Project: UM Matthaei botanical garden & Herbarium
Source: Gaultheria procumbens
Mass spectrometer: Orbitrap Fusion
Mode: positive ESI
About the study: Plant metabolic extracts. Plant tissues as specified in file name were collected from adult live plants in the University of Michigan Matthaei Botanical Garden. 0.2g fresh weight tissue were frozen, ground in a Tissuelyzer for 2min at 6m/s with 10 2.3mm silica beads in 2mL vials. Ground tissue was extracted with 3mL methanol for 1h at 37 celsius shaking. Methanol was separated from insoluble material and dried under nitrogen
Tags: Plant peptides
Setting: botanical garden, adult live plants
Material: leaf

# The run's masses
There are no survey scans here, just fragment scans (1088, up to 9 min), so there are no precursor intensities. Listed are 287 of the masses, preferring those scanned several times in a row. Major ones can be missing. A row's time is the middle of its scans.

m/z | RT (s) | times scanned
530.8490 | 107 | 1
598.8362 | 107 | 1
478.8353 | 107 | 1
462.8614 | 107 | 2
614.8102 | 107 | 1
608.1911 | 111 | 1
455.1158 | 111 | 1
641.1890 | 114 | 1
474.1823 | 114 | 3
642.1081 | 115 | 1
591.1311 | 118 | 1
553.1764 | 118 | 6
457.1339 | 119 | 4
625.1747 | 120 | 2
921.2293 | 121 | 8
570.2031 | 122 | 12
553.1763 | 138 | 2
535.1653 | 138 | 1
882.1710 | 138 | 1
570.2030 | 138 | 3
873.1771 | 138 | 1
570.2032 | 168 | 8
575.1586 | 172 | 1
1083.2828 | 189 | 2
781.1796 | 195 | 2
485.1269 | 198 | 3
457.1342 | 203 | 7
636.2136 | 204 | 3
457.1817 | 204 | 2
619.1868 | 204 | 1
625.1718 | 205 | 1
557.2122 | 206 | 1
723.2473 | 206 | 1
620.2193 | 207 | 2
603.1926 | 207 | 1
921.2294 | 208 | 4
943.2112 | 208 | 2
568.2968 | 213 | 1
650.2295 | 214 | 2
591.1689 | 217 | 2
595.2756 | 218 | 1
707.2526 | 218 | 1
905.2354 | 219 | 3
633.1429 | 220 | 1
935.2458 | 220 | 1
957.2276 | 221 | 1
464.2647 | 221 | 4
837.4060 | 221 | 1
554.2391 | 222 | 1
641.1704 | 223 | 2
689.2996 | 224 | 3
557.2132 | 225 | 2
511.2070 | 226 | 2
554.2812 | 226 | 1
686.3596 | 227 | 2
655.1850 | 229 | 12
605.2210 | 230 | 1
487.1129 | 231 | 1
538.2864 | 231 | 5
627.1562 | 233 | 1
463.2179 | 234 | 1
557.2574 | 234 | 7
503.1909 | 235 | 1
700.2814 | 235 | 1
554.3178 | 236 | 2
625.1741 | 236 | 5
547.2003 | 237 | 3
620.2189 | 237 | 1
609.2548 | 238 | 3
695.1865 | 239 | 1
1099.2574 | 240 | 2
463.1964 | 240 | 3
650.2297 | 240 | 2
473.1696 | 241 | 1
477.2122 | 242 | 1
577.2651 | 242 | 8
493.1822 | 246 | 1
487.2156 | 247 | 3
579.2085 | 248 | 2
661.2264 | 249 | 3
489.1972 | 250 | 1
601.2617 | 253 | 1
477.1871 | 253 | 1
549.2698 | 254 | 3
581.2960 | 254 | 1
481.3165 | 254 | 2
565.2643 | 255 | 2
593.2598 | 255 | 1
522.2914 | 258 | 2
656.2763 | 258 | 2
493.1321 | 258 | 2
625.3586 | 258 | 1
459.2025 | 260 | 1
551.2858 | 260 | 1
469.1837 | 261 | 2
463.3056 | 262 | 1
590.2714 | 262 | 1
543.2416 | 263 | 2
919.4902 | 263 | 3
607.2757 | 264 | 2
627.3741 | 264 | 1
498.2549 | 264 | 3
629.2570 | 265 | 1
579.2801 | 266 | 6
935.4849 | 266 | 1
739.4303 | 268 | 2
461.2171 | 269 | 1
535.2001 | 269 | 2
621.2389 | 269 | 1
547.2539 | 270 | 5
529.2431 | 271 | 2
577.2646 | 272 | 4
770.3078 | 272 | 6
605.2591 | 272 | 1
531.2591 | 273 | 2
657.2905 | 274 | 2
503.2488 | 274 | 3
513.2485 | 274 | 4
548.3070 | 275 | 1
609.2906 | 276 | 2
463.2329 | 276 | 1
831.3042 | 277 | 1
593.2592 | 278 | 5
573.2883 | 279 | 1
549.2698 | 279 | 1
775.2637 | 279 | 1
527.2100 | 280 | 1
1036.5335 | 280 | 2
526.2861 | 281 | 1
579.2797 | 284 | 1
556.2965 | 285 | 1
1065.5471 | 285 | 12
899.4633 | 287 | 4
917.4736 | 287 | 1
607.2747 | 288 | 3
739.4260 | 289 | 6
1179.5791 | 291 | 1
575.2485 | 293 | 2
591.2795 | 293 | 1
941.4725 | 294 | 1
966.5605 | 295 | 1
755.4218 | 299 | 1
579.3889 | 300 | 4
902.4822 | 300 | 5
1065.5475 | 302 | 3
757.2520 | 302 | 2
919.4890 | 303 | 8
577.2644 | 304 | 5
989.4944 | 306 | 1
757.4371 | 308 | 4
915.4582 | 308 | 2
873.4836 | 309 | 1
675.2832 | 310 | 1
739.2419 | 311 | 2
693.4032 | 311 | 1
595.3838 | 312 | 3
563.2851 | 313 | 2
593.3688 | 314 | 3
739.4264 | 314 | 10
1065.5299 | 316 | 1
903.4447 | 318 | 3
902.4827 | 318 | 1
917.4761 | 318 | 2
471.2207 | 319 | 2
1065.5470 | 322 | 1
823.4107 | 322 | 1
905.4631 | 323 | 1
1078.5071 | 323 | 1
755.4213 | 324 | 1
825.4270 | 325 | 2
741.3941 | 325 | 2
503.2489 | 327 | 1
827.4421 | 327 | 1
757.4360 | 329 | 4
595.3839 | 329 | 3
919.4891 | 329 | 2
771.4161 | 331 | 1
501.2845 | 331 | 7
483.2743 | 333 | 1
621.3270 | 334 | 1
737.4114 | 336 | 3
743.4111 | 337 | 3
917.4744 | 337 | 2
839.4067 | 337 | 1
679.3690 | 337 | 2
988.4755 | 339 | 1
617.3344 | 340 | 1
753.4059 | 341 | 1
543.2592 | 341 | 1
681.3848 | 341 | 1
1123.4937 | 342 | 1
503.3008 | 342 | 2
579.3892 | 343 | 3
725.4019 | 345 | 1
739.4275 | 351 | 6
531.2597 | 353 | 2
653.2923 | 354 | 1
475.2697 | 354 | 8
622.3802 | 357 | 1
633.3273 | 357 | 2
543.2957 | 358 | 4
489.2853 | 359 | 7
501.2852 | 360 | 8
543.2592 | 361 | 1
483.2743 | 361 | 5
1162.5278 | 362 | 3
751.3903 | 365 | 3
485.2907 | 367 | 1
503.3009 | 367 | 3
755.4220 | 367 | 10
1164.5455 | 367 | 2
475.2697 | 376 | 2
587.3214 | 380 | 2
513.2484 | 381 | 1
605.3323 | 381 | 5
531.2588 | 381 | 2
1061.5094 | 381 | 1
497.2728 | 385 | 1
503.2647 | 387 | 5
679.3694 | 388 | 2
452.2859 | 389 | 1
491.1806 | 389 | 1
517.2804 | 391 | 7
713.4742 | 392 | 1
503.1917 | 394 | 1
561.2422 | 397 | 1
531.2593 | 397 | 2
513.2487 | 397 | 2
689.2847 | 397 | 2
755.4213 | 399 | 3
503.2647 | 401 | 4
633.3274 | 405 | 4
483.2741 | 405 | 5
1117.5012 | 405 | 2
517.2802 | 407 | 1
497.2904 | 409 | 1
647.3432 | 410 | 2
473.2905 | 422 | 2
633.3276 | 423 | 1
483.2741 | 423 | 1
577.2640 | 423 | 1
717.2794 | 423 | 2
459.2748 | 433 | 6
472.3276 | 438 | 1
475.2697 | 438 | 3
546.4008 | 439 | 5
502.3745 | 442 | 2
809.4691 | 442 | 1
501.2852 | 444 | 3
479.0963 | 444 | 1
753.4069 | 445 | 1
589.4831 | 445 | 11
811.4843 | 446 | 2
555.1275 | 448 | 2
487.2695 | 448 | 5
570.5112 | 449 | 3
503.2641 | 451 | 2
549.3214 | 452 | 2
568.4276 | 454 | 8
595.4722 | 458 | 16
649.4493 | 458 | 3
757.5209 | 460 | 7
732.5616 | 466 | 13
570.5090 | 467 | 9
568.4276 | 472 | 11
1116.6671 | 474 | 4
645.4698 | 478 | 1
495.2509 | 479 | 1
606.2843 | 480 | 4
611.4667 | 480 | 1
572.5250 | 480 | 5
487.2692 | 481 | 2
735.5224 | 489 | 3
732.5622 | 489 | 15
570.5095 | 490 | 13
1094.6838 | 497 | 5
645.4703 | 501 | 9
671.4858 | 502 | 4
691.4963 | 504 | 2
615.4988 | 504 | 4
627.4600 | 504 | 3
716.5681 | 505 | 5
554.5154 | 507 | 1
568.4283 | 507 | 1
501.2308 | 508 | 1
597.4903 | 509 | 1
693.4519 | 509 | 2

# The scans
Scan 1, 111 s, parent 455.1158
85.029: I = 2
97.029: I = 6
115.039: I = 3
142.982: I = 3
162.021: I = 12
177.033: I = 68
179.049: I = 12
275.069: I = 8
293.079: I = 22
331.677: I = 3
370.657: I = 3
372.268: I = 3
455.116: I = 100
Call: [M+Na]+ of C18H24O12; a weak lead is Asperulosidic acid, CC(=O)OCC1=CC(O)C2C(C(=O)O)=COC(OC3OC(CO)C(O)C(O)C3O)C12 or something close to it. This scan alone may not settle the call.
Assigned peaks:
  455.116 C18H24NaO12+ precursor
  179.049 C13H7O+
  115.039 C5H7O3+
  97.029 C5H5O2+
Possible structures for C18H24O12 [M+Na]+ (probability):
  Asperulosidic acid, CC(=O)OCC1=CC(O)C2C(C(=O)O)=COC(OC3OC(CO)C(O)C(O)C3O)C12 0.13
  6-O-Acetylscandoside, CC(=O)OC1C=C(CO)C2C(OC3OC(CO)C(O)C(O)C3O)OC=C(C(=O)O)C12 0.08
  CC(=O)OCC1=CC(O)C2C(C(=O)O)=COC(OC3C(CO)OC(O)C(O)C3O)C12 0.04
  none of these 0.75

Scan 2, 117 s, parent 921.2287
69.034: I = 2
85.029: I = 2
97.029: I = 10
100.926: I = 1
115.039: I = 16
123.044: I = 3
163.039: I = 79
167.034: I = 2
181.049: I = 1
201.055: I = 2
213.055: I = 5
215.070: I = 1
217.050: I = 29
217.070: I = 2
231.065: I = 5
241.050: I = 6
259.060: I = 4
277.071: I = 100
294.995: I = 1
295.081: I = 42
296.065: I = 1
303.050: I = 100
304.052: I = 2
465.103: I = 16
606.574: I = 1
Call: [M+H]+ of C41H44O24; a weak lead is O=C(C=Cc1ccc(O)c(O)c1)OC1C(OC2C(Oc3c(-c4ccc(O)c(O)c4)oc4cc(OC5OC(CO)C(O)C(O)C5O)cc(O)c4c3=O)OC(CO)C(O)C2O)OCC(O)C1O or something close to it. Class: Flavonoids.
Assigned peaks:
  465.103 C21H21O12+
  303.050 C15H11O7+
  295.081 C14H15O7+
  277.071 C14H13O6+
  259.060 C14H11O5+
  241.050 C14H9O4+
  231.065 C13H11O4+
  217.050 C12H9O4+
  213.055 C13H9O3+
  163.039 C9H7O3+
  115.039 C5H7O3+
  97.029 C5H5O2+
Possible structures for C41H44O24 [M+H]+ (probability):
  O=C(C=Cc1ccc(O)c(O)c1)OC1C(OC2C(Oc3c(-c4ccc(O)c(O)c4)oc4cc(OC5OC(CO)C(O)C(O)C5O)cc(O)c4c3=O)OC(CO)C(O)C2O)OCC(O)C1O 0.43
  none of these 0.57

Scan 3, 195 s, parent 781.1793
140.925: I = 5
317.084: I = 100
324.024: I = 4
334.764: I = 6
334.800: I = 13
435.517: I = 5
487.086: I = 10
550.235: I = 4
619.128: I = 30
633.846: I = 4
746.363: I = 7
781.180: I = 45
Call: [M+Na]+ of C32H38O21; a weak lead is O=c1c(OC2OC(CO)C(O)C(O)C2OC2OCC(O)C(O)C2O)c(-c2ccc(O)c(O)c2)oc2cc(OC3OC(CO)C(O)C(O)C3O)cc(O)c12 or something close to it. Class: Flavonoids.
Assigned peaks:
  781.180 C32H38NaO21+ precursor
  619.128 C26H28NaO16+
  317.084 C11H18NaO9+
Possible structures for C32H38O21 [M+Na]+ (probability):
  O=c1c(OC2OC(CO)C(O)C(O)C2OC2OCC(O)C(O)C2O)c(-c2ccc(O)c(O)c2)oc2cc(OC3OC(CO)C(O)C(O)C3O)cc(O)c12 0.09
  Peltatoside 7-O-beta-glucopyranoside, O=c1c(OC2OC(COC3OCC(O)C(O)C3O)C(O)C(O)C2O)c(-c2ccc(O)c(O)c2)oc2cc(OC3OC(CO)C(O)C(O)C3O)cc(O)c12 0.03
  none of these 0.88

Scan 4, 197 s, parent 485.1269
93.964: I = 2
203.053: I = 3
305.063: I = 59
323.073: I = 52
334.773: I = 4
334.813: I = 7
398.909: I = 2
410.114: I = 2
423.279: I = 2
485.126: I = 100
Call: [M+Na]+ of C19H26O13; probably O=C(OCC1OC(OC2(CO)OC(CO)C(O)C2O)C(O)C(O)C1O)c1ccc(O)cc1 or a near isomer.
Assigned peaks:
  485.126 C19H26NaO13+ precursor
  323.073 C13H16NaO8+
  305.063 C13H14NaO7+
  203.053 C6H12NaO6+
Possible structures for C19H26O13 [M+Na]+ (probability):
  O=C(OC1C(OC2(CO)OC(CO)C(O)C2O)OC(CO)C(O)C1O)c1ccc(O)cc1 0.04
  O=C(OC1C(CO)OC(CO)(OC2OC(CO)C(O)C(O)C2O)C1O)c1ccc(O)cc1 0.04
  O=C(OCC1OC(OC2(CO)OC(CO)C(O)C2O)C(O)C(O)C1O)c1ccc(O)cc1 0.04
  none of these 0.88

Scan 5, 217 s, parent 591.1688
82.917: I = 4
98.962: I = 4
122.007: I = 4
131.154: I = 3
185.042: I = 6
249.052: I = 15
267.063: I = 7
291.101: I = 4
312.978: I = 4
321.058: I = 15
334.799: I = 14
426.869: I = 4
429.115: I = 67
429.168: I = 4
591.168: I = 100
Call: [M+Na]+ of C26H32O14; a weak lead is O=C(OCc1ccccc1)c1c(OC2OC(CO)C(O)C(O)C2O)cccc1OC1OC(CO)C(O)C(O)C1O or something close to it. Class: Organooxygen compounds.
Assigned peaks:
  591.168 C26H32NaO14+ precursor
  429.115 C20H22NaO9+
  321.058 C13H14NaO8+
  267.063 C14H12NaO4+
  249.052 C14H10NaO3+
  185.042 C6H10NaO5+
Possible structures for C26H32O14 [M+Na]+ (probability):
  O=C(OCc1ccccc1)c1c(OC2OC(CO)C(O)C(O)C2O)cccc1OC1OC(CO)C(O)C(O)C1O 0.12
  O=C(OCc1ccccc1)c1cccc(OC2OC(CO)C(O)C(O)C2O)c1OC1OC(CO)C(O)C(O)C1O 0.11
  none of these 0.77

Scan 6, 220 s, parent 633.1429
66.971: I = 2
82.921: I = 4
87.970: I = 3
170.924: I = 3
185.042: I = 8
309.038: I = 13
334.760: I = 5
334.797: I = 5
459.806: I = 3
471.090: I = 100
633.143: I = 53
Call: [M+Na]+ of C27H30O16; probably kaempferol 3,7-di-O-glucoside, O=c1c(OC2OC(CO)C(O)C(O)C2O)c(-c2ccc(O)cc2)oc2cc(OC3OC(CO)C(O)C(O)C3O)cc(O)c12 or a near isomer. Class: Flavonoids.
Assigned peaks:
  633.143 C27H30NaO16+ precursor
  471.090 C21H20NaO11+
  309.038 C15H10NaO6+
  185.042 C6H10NaO5+
Possible structures for C27H30O16 [M+Na]+ (probability):
  kaempferol 3,7-di-O-glucoside, O=c1c(OC2OC(CO)C(O)C(O)C2O)c(-c2ccc(O)cc2)oc2cc(OC3OC(CO)C(O)C(O)C3O)cc(O)c12 0.16
  Cyanidin-3,5-di-O-glucoside, [O-]c1cc(-c2[o+]c3cc(O)cc(OC4OC(CO)C(O)C(O)C4O)c3cc2OC2OC(CO)C(O)C(O)C2O)ccc1O 0.10
  none of these 0.74

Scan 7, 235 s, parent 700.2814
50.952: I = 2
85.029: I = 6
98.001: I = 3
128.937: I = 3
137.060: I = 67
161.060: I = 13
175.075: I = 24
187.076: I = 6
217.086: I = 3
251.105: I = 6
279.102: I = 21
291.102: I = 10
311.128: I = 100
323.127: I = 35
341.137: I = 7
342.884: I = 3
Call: [M+NH4]+ of C32H42O16; a weak lead is COc1cc(C2Oc3c(OC)cc(C=CCOC4OC(CO)C(O)C(O)C4O)cc3C2CO)ccc1OC1OC(CO)C(O)C(O)C1O or something close to it. Class: 2-arylbenzofuran flavonoids.
Assigned peaks:
  341.137 C20H21O5+
  323.127 C20H19O4+
  311.128 C19H19O4+
  291.102 C19H15O3+
  279.102 C18H15O3+
  187.076 C12H11O2+
  175.075 C11H11O2+
  161.060 C10H9O2+
  137.060 C8H9O2+
  85.029 C4H5O2+

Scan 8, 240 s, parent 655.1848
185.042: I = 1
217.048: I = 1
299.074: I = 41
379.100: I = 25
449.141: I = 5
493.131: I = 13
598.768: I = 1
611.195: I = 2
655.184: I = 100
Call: Ion C27H36NaO17+, likely [M+Na]+ of C27H36O17; structure open.
Assigned peaks:
  655.184 C27H36NaO17+ precursor
  611.195 C26H36NaO15+ loss of CO2
  493.131 C21H26NaO12+
  449.141 C20H26NaO10+
  379.100 C16H20NaO9+
  299.074 C11H16NaO8+

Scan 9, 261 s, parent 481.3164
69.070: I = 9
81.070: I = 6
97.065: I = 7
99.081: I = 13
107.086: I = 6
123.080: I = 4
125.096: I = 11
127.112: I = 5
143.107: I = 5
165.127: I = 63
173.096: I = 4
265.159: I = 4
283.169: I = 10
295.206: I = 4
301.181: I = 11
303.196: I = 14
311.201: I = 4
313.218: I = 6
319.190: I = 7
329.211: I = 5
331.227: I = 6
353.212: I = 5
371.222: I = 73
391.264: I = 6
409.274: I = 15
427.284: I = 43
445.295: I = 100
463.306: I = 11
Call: Putatively Ecdysterone (C27H44O7, [M+H]+): CC(C)(O)CCC(O)C(C)(O)C1CCC2(O)C3=CC(=O)C4CC(O)C(O)CC4(C)C3CCC12C Ambiguous: CC(C)(O)CCC(O)C(C)(O)C1CCC2(O)C3=C(CCC12C)C1(C)CC(O)C(O)CC1C(=O)C3 fits too. Class: Lipids and lipid-like molecules / Steroids and steroid derivatives.
Assigned peaks:
  463.306 C27H43O6+ loss of H2O
  445.295 C27H41O5+ loss of 2 H2O
  427.284 C27H39O4+ loss of 3 H2O
  409.274 C27H37O3+
  391.264 C27H35O2+
  331.227 C21H31O3+
  319.190 C19H27O4+
  303.196 C19H27O3+
  173.096 C12H13O+
  165.127 C11H17O+
  143.107 C8H15O2+
  127.112 C8H15O+
  125.096 C8H13O+
  123.080 C8H11O+
  107.086 C8H11+
  99.081 C6H11O+
  97.065 C6H9O+
  81.070 C6H9+
  69.070 C5H9+

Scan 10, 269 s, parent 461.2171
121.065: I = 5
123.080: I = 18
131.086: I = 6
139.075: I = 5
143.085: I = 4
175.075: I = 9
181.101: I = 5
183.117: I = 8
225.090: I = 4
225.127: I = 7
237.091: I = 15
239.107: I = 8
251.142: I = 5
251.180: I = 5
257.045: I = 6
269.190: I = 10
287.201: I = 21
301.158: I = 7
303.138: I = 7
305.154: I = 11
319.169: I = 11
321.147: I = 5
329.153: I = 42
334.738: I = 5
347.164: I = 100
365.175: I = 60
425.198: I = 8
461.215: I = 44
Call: [M+H]+ of C25H32O8; a weak lead is CC(=O)OC1C(c2ccc(=O)oc2)C2(C)CCC3C(CCC4(O)CC(O)CCC34O)C23OC13 or something close to it.
Assigned peaks:
  461.215 C25H33O8+ precursor
  425.198 C25H29O6+ loss of 2 H2O
  365.175 C23H25O4+
  347.164 C23H23O3+
  329.153 C23H21O2+
  319.169 C22H23O2+
  301.158 C22H21O+
  287.201 C19H27O2+
  269.190 C19H25O+
  257.045 C14H9O5+
  251.180 C19H23+
  239.107 C16H15O2+
  237.091 C16H13O2+
  225.127 C16H17O+
  225.090 C15H13O2+
  183.117 C14H15+
  181.101 C14H13+
  175.075 C11H11O2+
  143.085 C11H11+
  139.075 C8H11O2+
  131.086 C10H11+
  123.080 C8H11O+
  121.065 C8H9O+
Possible structures for C25H32O8 [M+H]+ (probability):
  CC(=O)OC1C(c2ccc(=O)oc2)C2(C)CCC3C(CCC4(O)CC(O)CCC34O)C23OC13 0.39
  CC(=O)OC1C(c2ccc(=O)oc2)C2C(O)CC3C(CCC4C(O)C(O)CCC43C)C23OC13 0.08
  none of these 0.53

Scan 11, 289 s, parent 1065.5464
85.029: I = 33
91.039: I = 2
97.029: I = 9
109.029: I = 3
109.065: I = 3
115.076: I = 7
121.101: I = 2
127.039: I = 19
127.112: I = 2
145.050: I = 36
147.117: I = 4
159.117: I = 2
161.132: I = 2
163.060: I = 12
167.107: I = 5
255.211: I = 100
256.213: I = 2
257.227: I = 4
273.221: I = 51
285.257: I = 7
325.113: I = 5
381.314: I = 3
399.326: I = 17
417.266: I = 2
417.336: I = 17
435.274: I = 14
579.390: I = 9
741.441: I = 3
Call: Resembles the [M+H]+ spectrum of Shatavarin I (CC(CCC1(O)OC2CC3C4CCC5CC(OC6OC(CO)C(OC7OC(C)C(O)C(O)C7O)C(O)C6OC6OC(CO)C(O)C(O)C6O)CCC5(C)C4CCC3(C)C2C1C)COC1OC(CO)C(O)C(O)C1O, m/z 1067.5633); the precursor differs by -H2. Formula C51H84O23, [M+H]+. The link is tentative.
Assigned peaks:
  417.336 C27H45O3+
  399.326 C27H43O2+
  285.257 C21H33+
  273.221 C19H29O+
  255.211 C19H27+
  167.107 C10H15O2+
  163.060 C6H11O5+
  161.132 C12H17+
  159.117 C12H15+
  147.117 C11H15+
  145.050 C6H9O4+
  127.039 C6H7O3+
  121.101 C9H13+
  115.076 C6H11O2+
  109.065 C7H9O+
  109.029 C6H5O2+
  97.029 C5H5O2+
  91.039 C3H7O3+
  85.029 C4H5O2+

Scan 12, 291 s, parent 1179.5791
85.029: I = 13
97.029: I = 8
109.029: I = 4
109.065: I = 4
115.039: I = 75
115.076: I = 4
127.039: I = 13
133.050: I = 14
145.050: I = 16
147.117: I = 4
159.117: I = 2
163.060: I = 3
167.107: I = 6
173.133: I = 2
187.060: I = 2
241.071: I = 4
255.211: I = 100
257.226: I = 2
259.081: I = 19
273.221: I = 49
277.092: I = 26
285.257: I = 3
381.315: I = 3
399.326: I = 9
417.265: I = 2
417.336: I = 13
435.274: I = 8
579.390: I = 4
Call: [M+H-H2O]+ of C56H92O27; a weak lead is CC1CCC2(OC1)OC1CC3C4CCC5CC(OC6OC(CO)C(OC7OC(CO)C(O)C(OC8OC(CO)C(O)C(O)C8O)C7OC7OC(CO)C(O)C(O)C7OC7OCC(O)C(O)C7O)C(O)C6O)CCC5(C)C4CCC3(C)C1C2C or something close to it. Class: Steroids and steroid derivatives.
Assigned peaks:
  435.274 C25H39O6+
  417.336 C27H45O3+
  399.326 C27H43O2+
  277.092 C11H17O8+
  273.221 C19H29O+
  259.081 C11H15O7+
  255.211 C19H27+
  167.107 C10H15O2+
  147.117 C11H15+
  145.050 C6H9O4+
  133.050 C5H9O4+
  127.039 C6H7O3+
  115.076 C6H11O2+
  115.039 C5H7O3+
  109.065 C7H9O+
  97.029 C5H5O2+
  85.029 C4H5O2+

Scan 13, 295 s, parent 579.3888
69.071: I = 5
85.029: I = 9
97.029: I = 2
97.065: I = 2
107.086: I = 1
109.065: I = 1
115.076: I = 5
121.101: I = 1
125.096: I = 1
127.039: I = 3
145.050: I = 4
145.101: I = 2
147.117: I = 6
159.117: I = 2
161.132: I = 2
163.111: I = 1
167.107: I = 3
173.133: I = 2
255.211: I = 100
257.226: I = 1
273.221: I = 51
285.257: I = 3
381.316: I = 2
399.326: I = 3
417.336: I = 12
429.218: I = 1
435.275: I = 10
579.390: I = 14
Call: Putatively Timosaponin a1 (C33H54O8, [M+H]+): CC1CCC2(OC1)OC1CC3C4CCC5CC(OC6OC(CO)C(O)C(O)C6O)CCC5(C)C4CCC3(C)C1C2C Regioisomers cannot be ruled out by MS2. Belongs to Lipids and lipid-like molecules > Steroids and steroid derivatives.
Assigned peaks:
  579.390 C33H55O8+ precursor
  435.275 C25H39O6+
  285.257 C21H33+
  273.221 C19H29O+
  255.211 C19H27+
  147.117 C11H15+
  145.050 C6H9O4+
  127.039 C6H7O3+
  115.076 C6H11O2+
  85.029 C4H5O2+
  69.071 C5H9+

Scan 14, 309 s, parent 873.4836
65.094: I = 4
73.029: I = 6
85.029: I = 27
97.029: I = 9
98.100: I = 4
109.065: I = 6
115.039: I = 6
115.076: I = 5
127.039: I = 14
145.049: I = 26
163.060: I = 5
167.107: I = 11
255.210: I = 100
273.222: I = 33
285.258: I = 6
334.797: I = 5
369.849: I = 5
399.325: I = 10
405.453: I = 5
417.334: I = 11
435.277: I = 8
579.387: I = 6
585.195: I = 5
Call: [M+H]+ of C44H72O17; a weak lead is CC1CCC2(OC1)OC1CC3C4CCC5CC(OC6OC(COC7OCC(O)C(O)C7O)C(OC7OC(CO)C(O)C(O)C7O)C(O)C6O)CCC5(C)C4CCC3(C)C1C2C or something close to it.
Assigned peaks:
  579.387 C33H55O8+
  399.325 C27H43O2+
  285.258 C21H33+
  273.222 C19H29O+
  255.210 C19H27+
  167.107 C10H15O2+
  163.060 C6H11O5+
  145.049 C6H9O4+
  127.039 C6H7O3+
  115.076 C6H11O2+
  115.039 C5H7O3+
  109.065 C7H9O+
  97.029 C5H5O2+
  85.029 C4H5O2+
  73.029 C3H5O2+

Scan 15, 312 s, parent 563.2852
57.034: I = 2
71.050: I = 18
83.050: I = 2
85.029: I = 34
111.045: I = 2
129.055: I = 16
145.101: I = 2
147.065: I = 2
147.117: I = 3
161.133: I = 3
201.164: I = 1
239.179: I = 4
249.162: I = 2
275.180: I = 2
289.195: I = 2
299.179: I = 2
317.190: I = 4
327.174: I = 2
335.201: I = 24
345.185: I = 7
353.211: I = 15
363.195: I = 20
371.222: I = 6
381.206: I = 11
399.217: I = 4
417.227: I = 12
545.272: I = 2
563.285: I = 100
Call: [M+H]+ of C30H42O10; a weak lead is CC1OC(OC2CCC3(C=O)C4CCC5(C)C(c6ccc(=O)oc6)CCC5(O)C4CCC3(O)C2)C(O)C(O)C1O or something close to it. Class: Steroids and steroid derivatives.
Assigned peaks:
  563.285 C30H43O10+ precursor
  417.227 C24H33O6+
  399.217 C24H31O5+
  381.206 C24H29O4+
  371.222 C23H31O4+
  353.211 C23H29O3+
  335.201 C23H27O2+
  299.179 C23H23+
  289.195 C22H25+
  275.180 C21H23+
  239.179 C18H23+
  201.164 C15H21+
  161.133 C12H17+
  147.117 C11H15+
  147.065 C6H11O4+
  145.101 C11H13+
  129.055 C6H9O3+
  111.045 C6H7O2+
  85.029 C4H5O2+
  83.050 C5H7O+
  71.050 C4H7O+
  57.034 C3H5O+
Possible structures for C30H42O10 [M+H]+ (probability):
  CC1OC(OC2CCC3(C=O)C4CCC5(C)C(c6ccc(=O)oc6)CCC5(O)C4CCC3(O)C2)C(O)C(O)C1O 0.35
  none of these 0.65

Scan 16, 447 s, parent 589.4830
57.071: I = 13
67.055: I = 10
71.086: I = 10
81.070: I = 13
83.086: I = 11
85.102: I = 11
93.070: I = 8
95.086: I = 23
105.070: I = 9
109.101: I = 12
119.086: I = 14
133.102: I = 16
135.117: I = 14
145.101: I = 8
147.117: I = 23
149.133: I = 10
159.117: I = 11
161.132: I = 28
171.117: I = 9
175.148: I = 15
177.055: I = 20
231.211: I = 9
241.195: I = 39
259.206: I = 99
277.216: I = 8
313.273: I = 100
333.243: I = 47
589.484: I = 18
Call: Ion C37H65O5+, likely [M+H]+ of C37H64O5; structure open.
Assigned peaks:
  589.484 C37H65O5+ precursor
  333.243 C21H33O3+
  313.273 C19H37O3+
  277.216 C18H29O2+
  259.206 C18H27O+
  241.195 C18H25+
  231.211 C17H27+
  177.055 C10H9O3+
  175.148 C13H19+
  171.117 C13H15+
  161.132 C12H17+
  159.117 C12H15+
  149.133 C11H17+
  147.117 C11H15+
  145.101 C11H13+
  135.117 C10H15+
  133.102 C10H13+
  119.086 C9H11+
  109.101 C8H13+
  105.070 C8H9+
  95.086 C7H11+
  93.070 C7H9+
  85.102 C6H13+
  83.086 C6H11+
  81.070 C6H9+
  71.086 C5H11+
  67.055 C5H7+
  57.071 C4H9+

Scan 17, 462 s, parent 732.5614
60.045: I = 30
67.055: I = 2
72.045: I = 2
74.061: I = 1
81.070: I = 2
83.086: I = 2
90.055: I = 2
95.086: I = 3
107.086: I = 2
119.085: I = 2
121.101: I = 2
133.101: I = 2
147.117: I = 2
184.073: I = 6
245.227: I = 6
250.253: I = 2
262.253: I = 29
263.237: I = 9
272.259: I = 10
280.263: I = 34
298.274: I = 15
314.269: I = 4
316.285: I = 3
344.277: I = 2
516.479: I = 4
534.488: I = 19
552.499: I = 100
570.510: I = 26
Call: Ion C40H78NO10+, likely [M+H]+ of C40H77NO10; structure open. Class: Sphingolipids.
Assigned peaks:
  570.510 C34H68NO5+
  552.499 C34H66NO4+
  534.488 C34H64NO3+
  298.274 C18H36NO2+
  280.263 C18H34NO+
  272.259 C16H34NO2+
  263.237 C18H31O+
  262.253 C18H32N+
  245.227 C18H29+
  60.045 C2H6NO+

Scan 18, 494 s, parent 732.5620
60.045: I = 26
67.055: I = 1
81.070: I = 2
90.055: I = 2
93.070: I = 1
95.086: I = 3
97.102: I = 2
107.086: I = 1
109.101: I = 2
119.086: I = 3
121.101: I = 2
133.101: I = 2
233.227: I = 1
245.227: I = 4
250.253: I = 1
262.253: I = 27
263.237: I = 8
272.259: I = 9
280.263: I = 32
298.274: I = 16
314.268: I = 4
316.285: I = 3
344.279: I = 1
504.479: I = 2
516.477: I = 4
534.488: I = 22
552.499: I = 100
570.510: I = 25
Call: Ion C40H78NO10+, likely [M+H]+ of C40H77NO10; structure open. Class: Sphingolipids.
Assigned peaks:
  570.510 C34H68NO5+
  552.499 C34H66NO4+
  534.488 C34H64NO3+
  298.274 C18H36NO2+
  280.263 C18H34NO+
  272.259 C16H34NO2+
  263.237 C18H31O+
  262.253 C18H32N+
  245.227 C18H29+
  60.045 C2H6NO+

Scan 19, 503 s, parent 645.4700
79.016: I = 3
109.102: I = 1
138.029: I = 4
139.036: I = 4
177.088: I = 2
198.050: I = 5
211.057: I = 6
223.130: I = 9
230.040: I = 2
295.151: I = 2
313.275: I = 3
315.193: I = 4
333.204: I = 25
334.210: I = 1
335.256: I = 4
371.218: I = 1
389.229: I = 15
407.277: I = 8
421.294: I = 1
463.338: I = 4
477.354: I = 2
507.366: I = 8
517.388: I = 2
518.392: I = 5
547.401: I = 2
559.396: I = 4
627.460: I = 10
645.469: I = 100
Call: Ion C37H66NaO7+, likely [M+Na]+ of C37H66O7; structure open. Class: Glycerolipids.
Assigned peaks:
  645.469 C37H66NaO7+ precursor
  627.460 C37H64NaO6+ loss of H2O
  559.396 C32H56NaO6+ loss of C5H10O
  547.401 C33H55O6+
  507.366 C28H52NaO6+
  477.354 C27H50NaO5+
  463.338 C26H48NaO5+
  407.277 C22H40NaO5+
  389.229 C21H34NaO5+
  371.218 C21H32NaO4+
  335.256 C19H36NaO3+
  333.204 C18H30NaO4+
  315.193 C18H28NaO3+
  313.275 C19H37O3+
  295.151 C14H24NaO5+
  223.130 C11H20NaO3+
  211.057 C8H12NaO5+
  177.088 C9H14NaO2+
  139.036 C5H8NaO3+
  109.102 C8H13+
  79.016 C3H4NaO+

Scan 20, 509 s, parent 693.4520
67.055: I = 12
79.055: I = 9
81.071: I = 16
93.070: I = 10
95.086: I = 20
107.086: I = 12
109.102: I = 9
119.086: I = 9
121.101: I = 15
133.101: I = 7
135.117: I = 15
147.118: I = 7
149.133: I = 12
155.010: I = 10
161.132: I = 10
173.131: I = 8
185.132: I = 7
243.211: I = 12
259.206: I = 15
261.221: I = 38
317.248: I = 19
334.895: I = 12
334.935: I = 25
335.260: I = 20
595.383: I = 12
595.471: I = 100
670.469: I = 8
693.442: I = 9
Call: Tentatively the lipid PA 36:6 (C39H65O8P, [M+H]+). This scan alone may not settle the call.
Assigned peaks:
  693.442 C39H66O8P+ precursor
  595.471 C39H63O4+ loss of H3PO4
  335.260 C21H35O3+
  317.248 C21H33O2+
  261.221 C18H29O+
  259.206 C18H27O+
  243.211 C18H27+
  161.132 C12H17+
  155.010 C3H8O5P+
  149.133 C11H17+
  147.118 C11H15+
  135.117 C10H15+
  133.101 C10H13+
  121.101 C9H13+
  119.086 C9H11+
  109.102 C8H13+
  107.086 C8H11+
  95.086 C7H11+
  93.070 C7H9+
  81.071 C6H9+
  79.055 C6H7+
  67.055 C5H7+

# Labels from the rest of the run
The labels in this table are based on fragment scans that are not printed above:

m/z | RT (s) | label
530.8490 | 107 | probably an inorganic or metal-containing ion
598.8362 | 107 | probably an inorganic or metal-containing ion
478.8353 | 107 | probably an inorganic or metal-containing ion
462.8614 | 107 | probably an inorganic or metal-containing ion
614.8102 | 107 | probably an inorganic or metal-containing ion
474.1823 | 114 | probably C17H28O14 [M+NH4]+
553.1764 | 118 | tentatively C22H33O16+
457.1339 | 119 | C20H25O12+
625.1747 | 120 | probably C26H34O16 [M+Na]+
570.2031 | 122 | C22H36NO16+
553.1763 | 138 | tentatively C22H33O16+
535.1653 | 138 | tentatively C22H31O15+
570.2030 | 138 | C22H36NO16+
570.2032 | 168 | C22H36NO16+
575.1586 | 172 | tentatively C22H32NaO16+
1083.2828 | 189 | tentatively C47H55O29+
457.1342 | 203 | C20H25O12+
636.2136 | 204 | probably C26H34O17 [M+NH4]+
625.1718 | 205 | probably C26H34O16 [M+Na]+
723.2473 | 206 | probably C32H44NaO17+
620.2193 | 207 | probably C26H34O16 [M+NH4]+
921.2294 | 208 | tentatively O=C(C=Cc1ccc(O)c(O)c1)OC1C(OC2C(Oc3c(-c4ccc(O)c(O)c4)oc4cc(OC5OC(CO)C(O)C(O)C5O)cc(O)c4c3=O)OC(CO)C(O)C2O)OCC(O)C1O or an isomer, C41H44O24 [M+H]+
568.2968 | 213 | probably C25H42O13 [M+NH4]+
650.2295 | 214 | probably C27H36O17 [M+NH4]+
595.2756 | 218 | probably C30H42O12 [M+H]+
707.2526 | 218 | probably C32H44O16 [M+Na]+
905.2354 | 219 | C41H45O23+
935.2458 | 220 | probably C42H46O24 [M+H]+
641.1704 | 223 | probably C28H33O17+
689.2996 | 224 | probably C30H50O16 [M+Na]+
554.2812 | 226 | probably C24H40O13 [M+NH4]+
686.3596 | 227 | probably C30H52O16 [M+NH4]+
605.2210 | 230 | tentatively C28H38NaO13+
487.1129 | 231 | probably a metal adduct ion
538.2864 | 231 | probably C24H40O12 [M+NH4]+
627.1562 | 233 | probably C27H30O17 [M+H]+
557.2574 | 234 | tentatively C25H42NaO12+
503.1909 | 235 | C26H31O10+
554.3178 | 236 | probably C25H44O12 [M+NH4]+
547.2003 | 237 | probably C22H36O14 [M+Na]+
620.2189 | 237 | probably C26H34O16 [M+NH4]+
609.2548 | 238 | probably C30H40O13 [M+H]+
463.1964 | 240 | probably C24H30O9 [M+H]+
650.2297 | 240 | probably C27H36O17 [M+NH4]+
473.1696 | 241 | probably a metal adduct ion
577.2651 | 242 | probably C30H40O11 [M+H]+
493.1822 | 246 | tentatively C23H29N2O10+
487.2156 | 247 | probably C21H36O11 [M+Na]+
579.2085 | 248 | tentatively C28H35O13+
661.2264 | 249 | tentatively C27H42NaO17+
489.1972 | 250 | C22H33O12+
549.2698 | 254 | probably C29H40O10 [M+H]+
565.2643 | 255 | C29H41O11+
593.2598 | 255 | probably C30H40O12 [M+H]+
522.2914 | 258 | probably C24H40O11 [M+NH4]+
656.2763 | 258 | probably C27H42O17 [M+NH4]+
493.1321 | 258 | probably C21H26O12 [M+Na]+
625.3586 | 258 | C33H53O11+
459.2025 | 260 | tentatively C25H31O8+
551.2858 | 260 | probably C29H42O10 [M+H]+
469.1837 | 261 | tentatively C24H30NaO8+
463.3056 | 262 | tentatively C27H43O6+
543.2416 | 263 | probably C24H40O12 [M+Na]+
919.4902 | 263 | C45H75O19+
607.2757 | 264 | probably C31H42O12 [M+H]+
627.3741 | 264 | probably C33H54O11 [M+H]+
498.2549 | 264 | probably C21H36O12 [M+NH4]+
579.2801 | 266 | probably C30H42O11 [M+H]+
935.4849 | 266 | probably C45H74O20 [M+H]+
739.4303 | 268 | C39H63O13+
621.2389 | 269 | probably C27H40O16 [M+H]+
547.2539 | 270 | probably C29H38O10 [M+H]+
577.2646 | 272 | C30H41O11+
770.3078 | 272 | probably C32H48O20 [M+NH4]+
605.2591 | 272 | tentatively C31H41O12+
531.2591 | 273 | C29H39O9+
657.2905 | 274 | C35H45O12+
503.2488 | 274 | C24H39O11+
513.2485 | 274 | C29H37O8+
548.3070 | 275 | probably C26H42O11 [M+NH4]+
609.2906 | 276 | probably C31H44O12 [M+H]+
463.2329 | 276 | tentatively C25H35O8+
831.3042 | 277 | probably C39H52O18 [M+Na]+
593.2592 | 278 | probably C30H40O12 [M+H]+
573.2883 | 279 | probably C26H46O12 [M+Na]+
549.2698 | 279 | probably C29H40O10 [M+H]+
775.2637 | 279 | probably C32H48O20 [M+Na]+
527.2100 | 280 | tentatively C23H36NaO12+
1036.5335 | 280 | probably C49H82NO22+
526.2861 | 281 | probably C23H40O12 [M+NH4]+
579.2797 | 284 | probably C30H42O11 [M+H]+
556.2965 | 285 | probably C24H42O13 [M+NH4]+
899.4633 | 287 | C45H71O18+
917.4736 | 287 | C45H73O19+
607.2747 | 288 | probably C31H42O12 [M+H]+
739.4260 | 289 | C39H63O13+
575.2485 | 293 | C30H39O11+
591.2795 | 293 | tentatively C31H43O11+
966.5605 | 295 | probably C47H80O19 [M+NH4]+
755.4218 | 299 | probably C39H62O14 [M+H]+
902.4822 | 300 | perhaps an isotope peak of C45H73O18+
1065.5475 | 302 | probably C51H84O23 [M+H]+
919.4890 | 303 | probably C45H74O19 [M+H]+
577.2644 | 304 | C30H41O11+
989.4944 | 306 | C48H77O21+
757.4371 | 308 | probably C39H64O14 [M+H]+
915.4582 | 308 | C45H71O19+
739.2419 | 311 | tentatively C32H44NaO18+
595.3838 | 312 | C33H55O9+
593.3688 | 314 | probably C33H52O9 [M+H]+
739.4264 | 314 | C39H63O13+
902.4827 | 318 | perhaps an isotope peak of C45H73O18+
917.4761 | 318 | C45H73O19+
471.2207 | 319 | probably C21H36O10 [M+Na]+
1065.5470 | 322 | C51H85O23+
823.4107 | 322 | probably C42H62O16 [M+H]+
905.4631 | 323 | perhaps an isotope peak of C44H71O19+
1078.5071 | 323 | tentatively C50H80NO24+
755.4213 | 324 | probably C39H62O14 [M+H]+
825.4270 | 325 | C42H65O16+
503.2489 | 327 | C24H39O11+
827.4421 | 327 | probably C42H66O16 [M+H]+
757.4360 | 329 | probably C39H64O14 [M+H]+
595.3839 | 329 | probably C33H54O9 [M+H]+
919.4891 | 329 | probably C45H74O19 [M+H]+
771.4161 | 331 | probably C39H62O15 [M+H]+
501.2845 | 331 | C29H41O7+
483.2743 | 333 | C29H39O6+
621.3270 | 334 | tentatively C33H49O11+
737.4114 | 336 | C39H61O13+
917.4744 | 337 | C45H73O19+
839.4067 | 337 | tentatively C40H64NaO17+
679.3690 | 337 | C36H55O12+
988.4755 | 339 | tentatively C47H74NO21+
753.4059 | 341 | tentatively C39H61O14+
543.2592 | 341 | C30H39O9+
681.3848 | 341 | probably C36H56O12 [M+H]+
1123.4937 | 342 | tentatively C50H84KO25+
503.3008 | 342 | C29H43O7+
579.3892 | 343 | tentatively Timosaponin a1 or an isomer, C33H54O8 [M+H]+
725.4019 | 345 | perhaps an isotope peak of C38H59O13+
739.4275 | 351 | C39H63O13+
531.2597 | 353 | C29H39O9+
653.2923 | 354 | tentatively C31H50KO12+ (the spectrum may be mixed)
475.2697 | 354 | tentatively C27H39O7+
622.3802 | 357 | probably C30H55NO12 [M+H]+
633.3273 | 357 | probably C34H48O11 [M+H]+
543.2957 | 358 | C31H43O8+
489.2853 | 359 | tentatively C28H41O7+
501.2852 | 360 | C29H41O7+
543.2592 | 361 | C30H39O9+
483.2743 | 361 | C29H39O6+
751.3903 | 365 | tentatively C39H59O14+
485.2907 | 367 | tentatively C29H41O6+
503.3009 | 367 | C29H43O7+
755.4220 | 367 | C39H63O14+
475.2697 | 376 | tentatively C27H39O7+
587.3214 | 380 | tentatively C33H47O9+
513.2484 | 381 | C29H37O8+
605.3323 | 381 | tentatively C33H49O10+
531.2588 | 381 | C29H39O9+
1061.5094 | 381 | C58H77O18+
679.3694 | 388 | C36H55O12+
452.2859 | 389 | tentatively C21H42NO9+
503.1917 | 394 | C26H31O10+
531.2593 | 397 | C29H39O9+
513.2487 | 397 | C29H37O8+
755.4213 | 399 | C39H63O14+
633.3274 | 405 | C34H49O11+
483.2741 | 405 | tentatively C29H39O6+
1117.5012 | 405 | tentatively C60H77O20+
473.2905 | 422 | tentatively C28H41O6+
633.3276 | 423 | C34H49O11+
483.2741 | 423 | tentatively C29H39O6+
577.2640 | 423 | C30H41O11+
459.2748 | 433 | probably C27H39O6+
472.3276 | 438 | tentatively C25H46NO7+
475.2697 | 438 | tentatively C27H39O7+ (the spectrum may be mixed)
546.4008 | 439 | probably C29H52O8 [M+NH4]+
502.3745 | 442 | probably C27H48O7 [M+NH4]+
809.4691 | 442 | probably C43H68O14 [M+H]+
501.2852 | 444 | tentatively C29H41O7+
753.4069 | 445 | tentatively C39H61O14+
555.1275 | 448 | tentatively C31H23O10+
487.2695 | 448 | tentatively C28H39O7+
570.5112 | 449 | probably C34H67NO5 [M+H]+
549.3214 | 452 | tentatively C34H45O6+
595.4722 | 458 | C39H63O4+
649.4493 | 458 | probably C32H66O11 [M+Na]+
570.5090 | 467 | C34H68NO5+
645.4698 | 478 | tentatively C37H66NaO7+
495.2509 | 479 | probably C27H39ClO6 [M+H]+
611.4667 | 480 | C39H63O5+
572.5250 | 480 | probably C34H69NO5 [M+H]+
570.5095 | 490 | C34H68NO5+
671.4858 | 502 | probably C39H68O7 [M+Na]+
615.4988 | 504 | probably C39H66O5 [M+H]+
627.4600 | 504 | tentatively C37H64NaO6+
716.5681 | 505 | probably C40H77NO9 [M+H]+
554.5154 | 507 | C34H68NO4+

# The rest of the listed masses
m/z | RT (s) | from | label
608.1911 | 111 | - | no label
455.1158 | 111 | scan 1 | tentatively Asperulosidic acid or an isomer, C18H24O12 [M+Na]+
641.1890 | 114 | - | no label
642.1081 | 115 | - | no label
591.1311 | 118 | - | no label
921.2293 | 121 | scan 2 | tentatively O=C(C=Cc1ccc(O)c(O)c1)OC1C(OC2C(Oc3c(-c4ccc(O)c(O)c4)oc4cc(OC5OC(CO)C(O)C(O)C5O)cc(O)c4c3=O)OC(CO)C(O)C2O)OCC(O)C1O or an isomer, C41H44O24 [M+H]+
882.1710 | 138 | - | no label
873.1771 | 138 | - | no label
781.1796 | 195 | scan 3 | tentatively O=c1c(OC2OC(CO)C(O)C(O)C2OC2OCC(O)C(O)C2O)c(-c2ccc(O)c(O)c2)oc2cc(OC3OC(CO)C(O)C(O)C3O)cc(O)c12 or an isomer, C32H38O21 [M+Na]+
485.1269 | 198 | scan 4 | likely O=C(OCC1OC(OC2(CO)OC(CO)C(O)C2O)C(O)C(O)C1O)c1ccc(O)cc1 or an isomer, C19H26O13 [M+Na]+
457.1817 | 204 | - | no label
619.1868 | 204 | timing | probably [M+H]+ of the molecule that gives 636.2136 (C26H34O17)
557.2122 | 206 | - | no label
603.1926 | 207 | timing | probably [M+H]+ of the molecule that gives 620.2193 (C26H34O16)
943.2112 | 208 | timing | probably [M+Na]+ of the molecule that gives 921.2294 (C41H44O24)
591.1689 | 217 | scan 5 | tentatively O=C(OCc1ccccc1)c1c(OC2OC(CO)C(O)C(O)C2O)cccc1OC1OC(CO)C(O)C(O)C1O or an isomer, C26H32O14 [M+Na]+
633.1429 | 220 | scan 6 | likely kaempferol 3,7-di-O-glucoside or an isomer, C27H30O16 [M+Na]+
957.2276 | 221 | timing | probably [M+Na]+ of the molecule that gives 935.2458 (C42H46O24)
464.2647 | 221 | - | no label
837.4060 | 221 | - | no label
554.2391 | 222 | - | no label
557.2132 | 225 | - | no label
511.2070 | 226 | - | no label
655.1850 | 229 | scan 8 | probably C27H36O17 [M+Na]+
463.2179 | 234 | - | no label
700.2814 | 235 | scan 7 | tentatively COc1cc(C2Oc3c(OC)cc(C=CCOC4OC(CO)C(O)C(O)C4O)cc3C2CO)ccc1OC1OC(CO)C(O)C(O)C1O or an isomer, C32H42O16 [M+NH4]+
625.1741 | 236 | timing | probably [M+Na]+ of the molecule that gives 620.2189 (C26H34O16)
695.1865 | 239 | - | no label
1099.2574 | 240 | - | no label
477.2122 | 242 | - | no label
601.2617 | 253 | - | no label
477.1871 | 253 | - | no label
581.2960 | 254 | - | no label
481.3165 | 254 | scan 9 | putatively Ecdysterone or an isomer, C27H44O7 [M+H]+
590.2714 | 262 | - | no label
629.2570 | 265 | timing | probably [M+Na]+ of the molecule that gives 607.2757 (C31H42O12)
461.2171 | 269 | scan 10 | tentatively CC(=O)OC1C(c2ccc(=O)oc2)C2(C)CCC3C(CCC4(O)CC(O)CCC34O)C23OC13 or an isomer, C25H32O8 [M+H]+
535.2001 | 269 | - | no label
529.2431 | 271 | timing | probably [M+H-H2O]+ of the molecule that gives 547.2539 (C29H38O10)
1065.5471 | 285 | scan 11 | probably C51H84O23 [M+H]+
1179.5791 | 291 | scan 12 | tentatively CC1CCC2(OC1)OC1CC3C4CCC5CC(OC6OC(CO)C(OC7OC(CO)C(O)C(OC8OC(CO)C(O)C(O)C8O)C7OC7OC(CO)C(O)C(O)C7OC7OCC(O)C(O)C7O)C(O)C6O)CCC5(C)C4CCC3(C)C1C2C or an isomer, C56H92O27 [M+H-H2O]+
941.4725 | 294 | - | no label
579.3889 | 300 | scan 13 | putatively Timosaponin a1 or an isomer, C33H54O8 [M+H]+
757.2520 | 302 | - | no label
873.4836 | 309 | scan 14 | tentatively CC1CCC2(OC1)OC1CC3C4CCC5CC(OC6OC(COC7OCC(O)C(O)C7O)C(OC7OC(CO)C(O)C(O)C7O)C(O)C6O)CCC5(C)C4CCC3(C)C1C2C or an isomer, C44H72O17 [M+H]+
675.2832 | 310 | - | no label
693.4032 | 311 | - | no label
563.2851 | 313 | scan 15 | tentatively CC1OC(OC2CCC3(C=O)C4CCC5(C)C(c6ccc(=O)oc6)CCC5(O)C4CCC3(O)C2)C(O)C(O)C1O or an isomer, C30H42O10 [M+H]+
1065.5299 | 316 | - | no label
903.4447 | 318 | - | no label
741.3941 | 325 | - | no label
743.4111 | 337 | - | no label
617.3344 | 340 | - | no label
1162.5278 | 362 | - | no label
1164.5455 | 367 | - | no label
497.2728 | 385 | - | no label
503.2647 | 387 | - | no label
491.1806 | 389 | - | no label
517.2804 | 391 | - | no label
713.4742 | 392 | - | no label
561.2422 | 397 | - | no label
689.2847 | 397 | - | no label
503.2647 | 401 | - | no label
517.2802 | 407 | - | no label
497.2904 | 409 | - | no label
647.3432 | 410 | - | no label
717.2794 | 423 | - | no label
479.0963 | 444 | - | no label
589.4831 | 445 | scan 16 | probably C37H64O5 [M+H]+
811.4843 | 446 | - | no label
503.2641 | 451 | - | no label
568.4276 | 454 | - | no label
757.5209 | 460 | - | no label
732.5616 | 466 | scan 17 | probably C40H77NO10 [M+H]+
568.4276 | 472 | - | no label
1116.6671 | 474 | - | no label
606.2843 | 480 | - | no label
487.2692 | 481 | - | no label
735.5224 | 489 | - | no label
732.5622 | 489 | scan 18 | probably C40H77NO10 [M+H]+
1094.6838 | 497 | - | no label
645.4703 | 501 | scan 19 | probably C37H66O7 [M+Na]+
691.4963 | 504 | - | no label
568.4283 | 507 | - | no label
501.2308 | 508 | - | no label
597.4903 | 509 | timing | probably [M+H-H2O]+ of the molecule that gives 615.4988 (C39H66O5)
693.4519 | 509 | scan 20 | tentatively PA 36:6, C39H65O8P [M+H]+

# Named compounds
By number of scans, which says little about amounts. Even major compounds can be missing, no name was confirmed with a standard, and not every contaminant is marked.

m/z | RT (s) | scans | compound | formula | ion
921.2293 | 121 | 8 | tentatively O=C(C=Cc1ccc(O)c(O)c1)OC1C(OC2C(Oc3c(-c4ccc(O)c(O)c4)oc4cc(OC5OC(CO)C(O)C(O)C5O)cc(O)c4c3=O)OC(CO)C(O)C2O)OCC(O)C1O or an isomer | C41H44O24 | [M+H]+
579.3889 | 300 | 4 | putatively Timosaponin a1 or an isomer | C33H54O8 | [M+H]+
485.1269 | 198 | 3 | likely O=C(OCC1OC(OC2(CO)OC(CO)C(O)C2O)C(O)C(O)C1O)c1ccc(O)cc1 or an isomer | C19H26O13 | [M+Na]+
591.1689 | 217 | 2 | tentatively O=C(OCc1ccccc1)c1c(OC2OC(CO)C(O)C(O)C2O)cccc1OC1OC(CO)C(O)C(O)C1O or an isomer | C26H32O14 | [M+Na]+
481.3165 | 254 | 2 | putatively Ecdysterone or an isomer | C27H44O7 | [M+H]+
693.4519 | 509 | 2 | tentatively PA 36:6 | C39H65O8P | [M+H]+
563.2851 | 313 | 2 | tentatively CC1OC(OC2CCC3(C=O)C4CCC5(C)C(c6ccc(=O)oc6)CCC5(O)C4CCC3(O)C2)C(O)C(O)C1O or an isomer | C30H42O10 | [M+H]+
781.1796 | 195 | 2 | tentatively O=c1c(OC2OC(CO)C(O)C(O)C2OC2OCC(O)C(O)C2O)c(-c2ccc(O)c(O)c2)oc2cc(OC3OC(CO)C(O)C(O)C3O)cc(O)c12 or an isomer | C32H38O21 | [M+Na]+
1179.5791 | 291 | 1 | tentatively CC1CCC2(OC1)OC1CC3C4CCC5CC(OC6OC(CO)C(OC7OC(CO)C(O)C(OC8OC(CO)C(O)C(O)C8O)C7OC7OC(CO)C(O)C(O)C7OC7OCC(O)C(O)C7O)C(O)C6O)CCC5(C)C4CCC3(C)C1C2C or an isomer | C56H92O27 | [M+H-H2O]+
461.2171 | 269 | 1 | tentatively CC(=O)OC1C(c2ccc(=O)oc2)C2(C)CCC3C(CCC4(O)CC(O)CCC34O)C23OC13 or an isomer | C25H32O8 | [M+H]+
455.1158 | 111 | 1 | tentatively Asperulosidic acid or an isomer | C18H24O12 | [M+Na]+
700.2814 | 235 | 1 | tentatively COc1cc(C2Oc3c(OC)cc(C=CCOC4OC(CO)C(O)C(O)C4O)cc3C2CO)ccc1OC1OC(CO)C(O)C(O)C1O or an isomer | C32H42O16 | [M+NH4]+
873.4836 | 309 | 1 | tentatively CC1CCC2(OC1)OC1CC3C4CCC5CC(OC6OC(COC7OCC(O)C(O)C7O)C(OC7OC(CO)C(O)C(O)C7O)C(O)C6O)CCC5(C)C4CCC3(C)C1C2C or an isomer | C44H72O17 | [M+H]+
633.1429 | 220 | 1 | likely kaempferol 3,7-di-O-glucoside or an isomer | C27H30O16 | [M+Na]+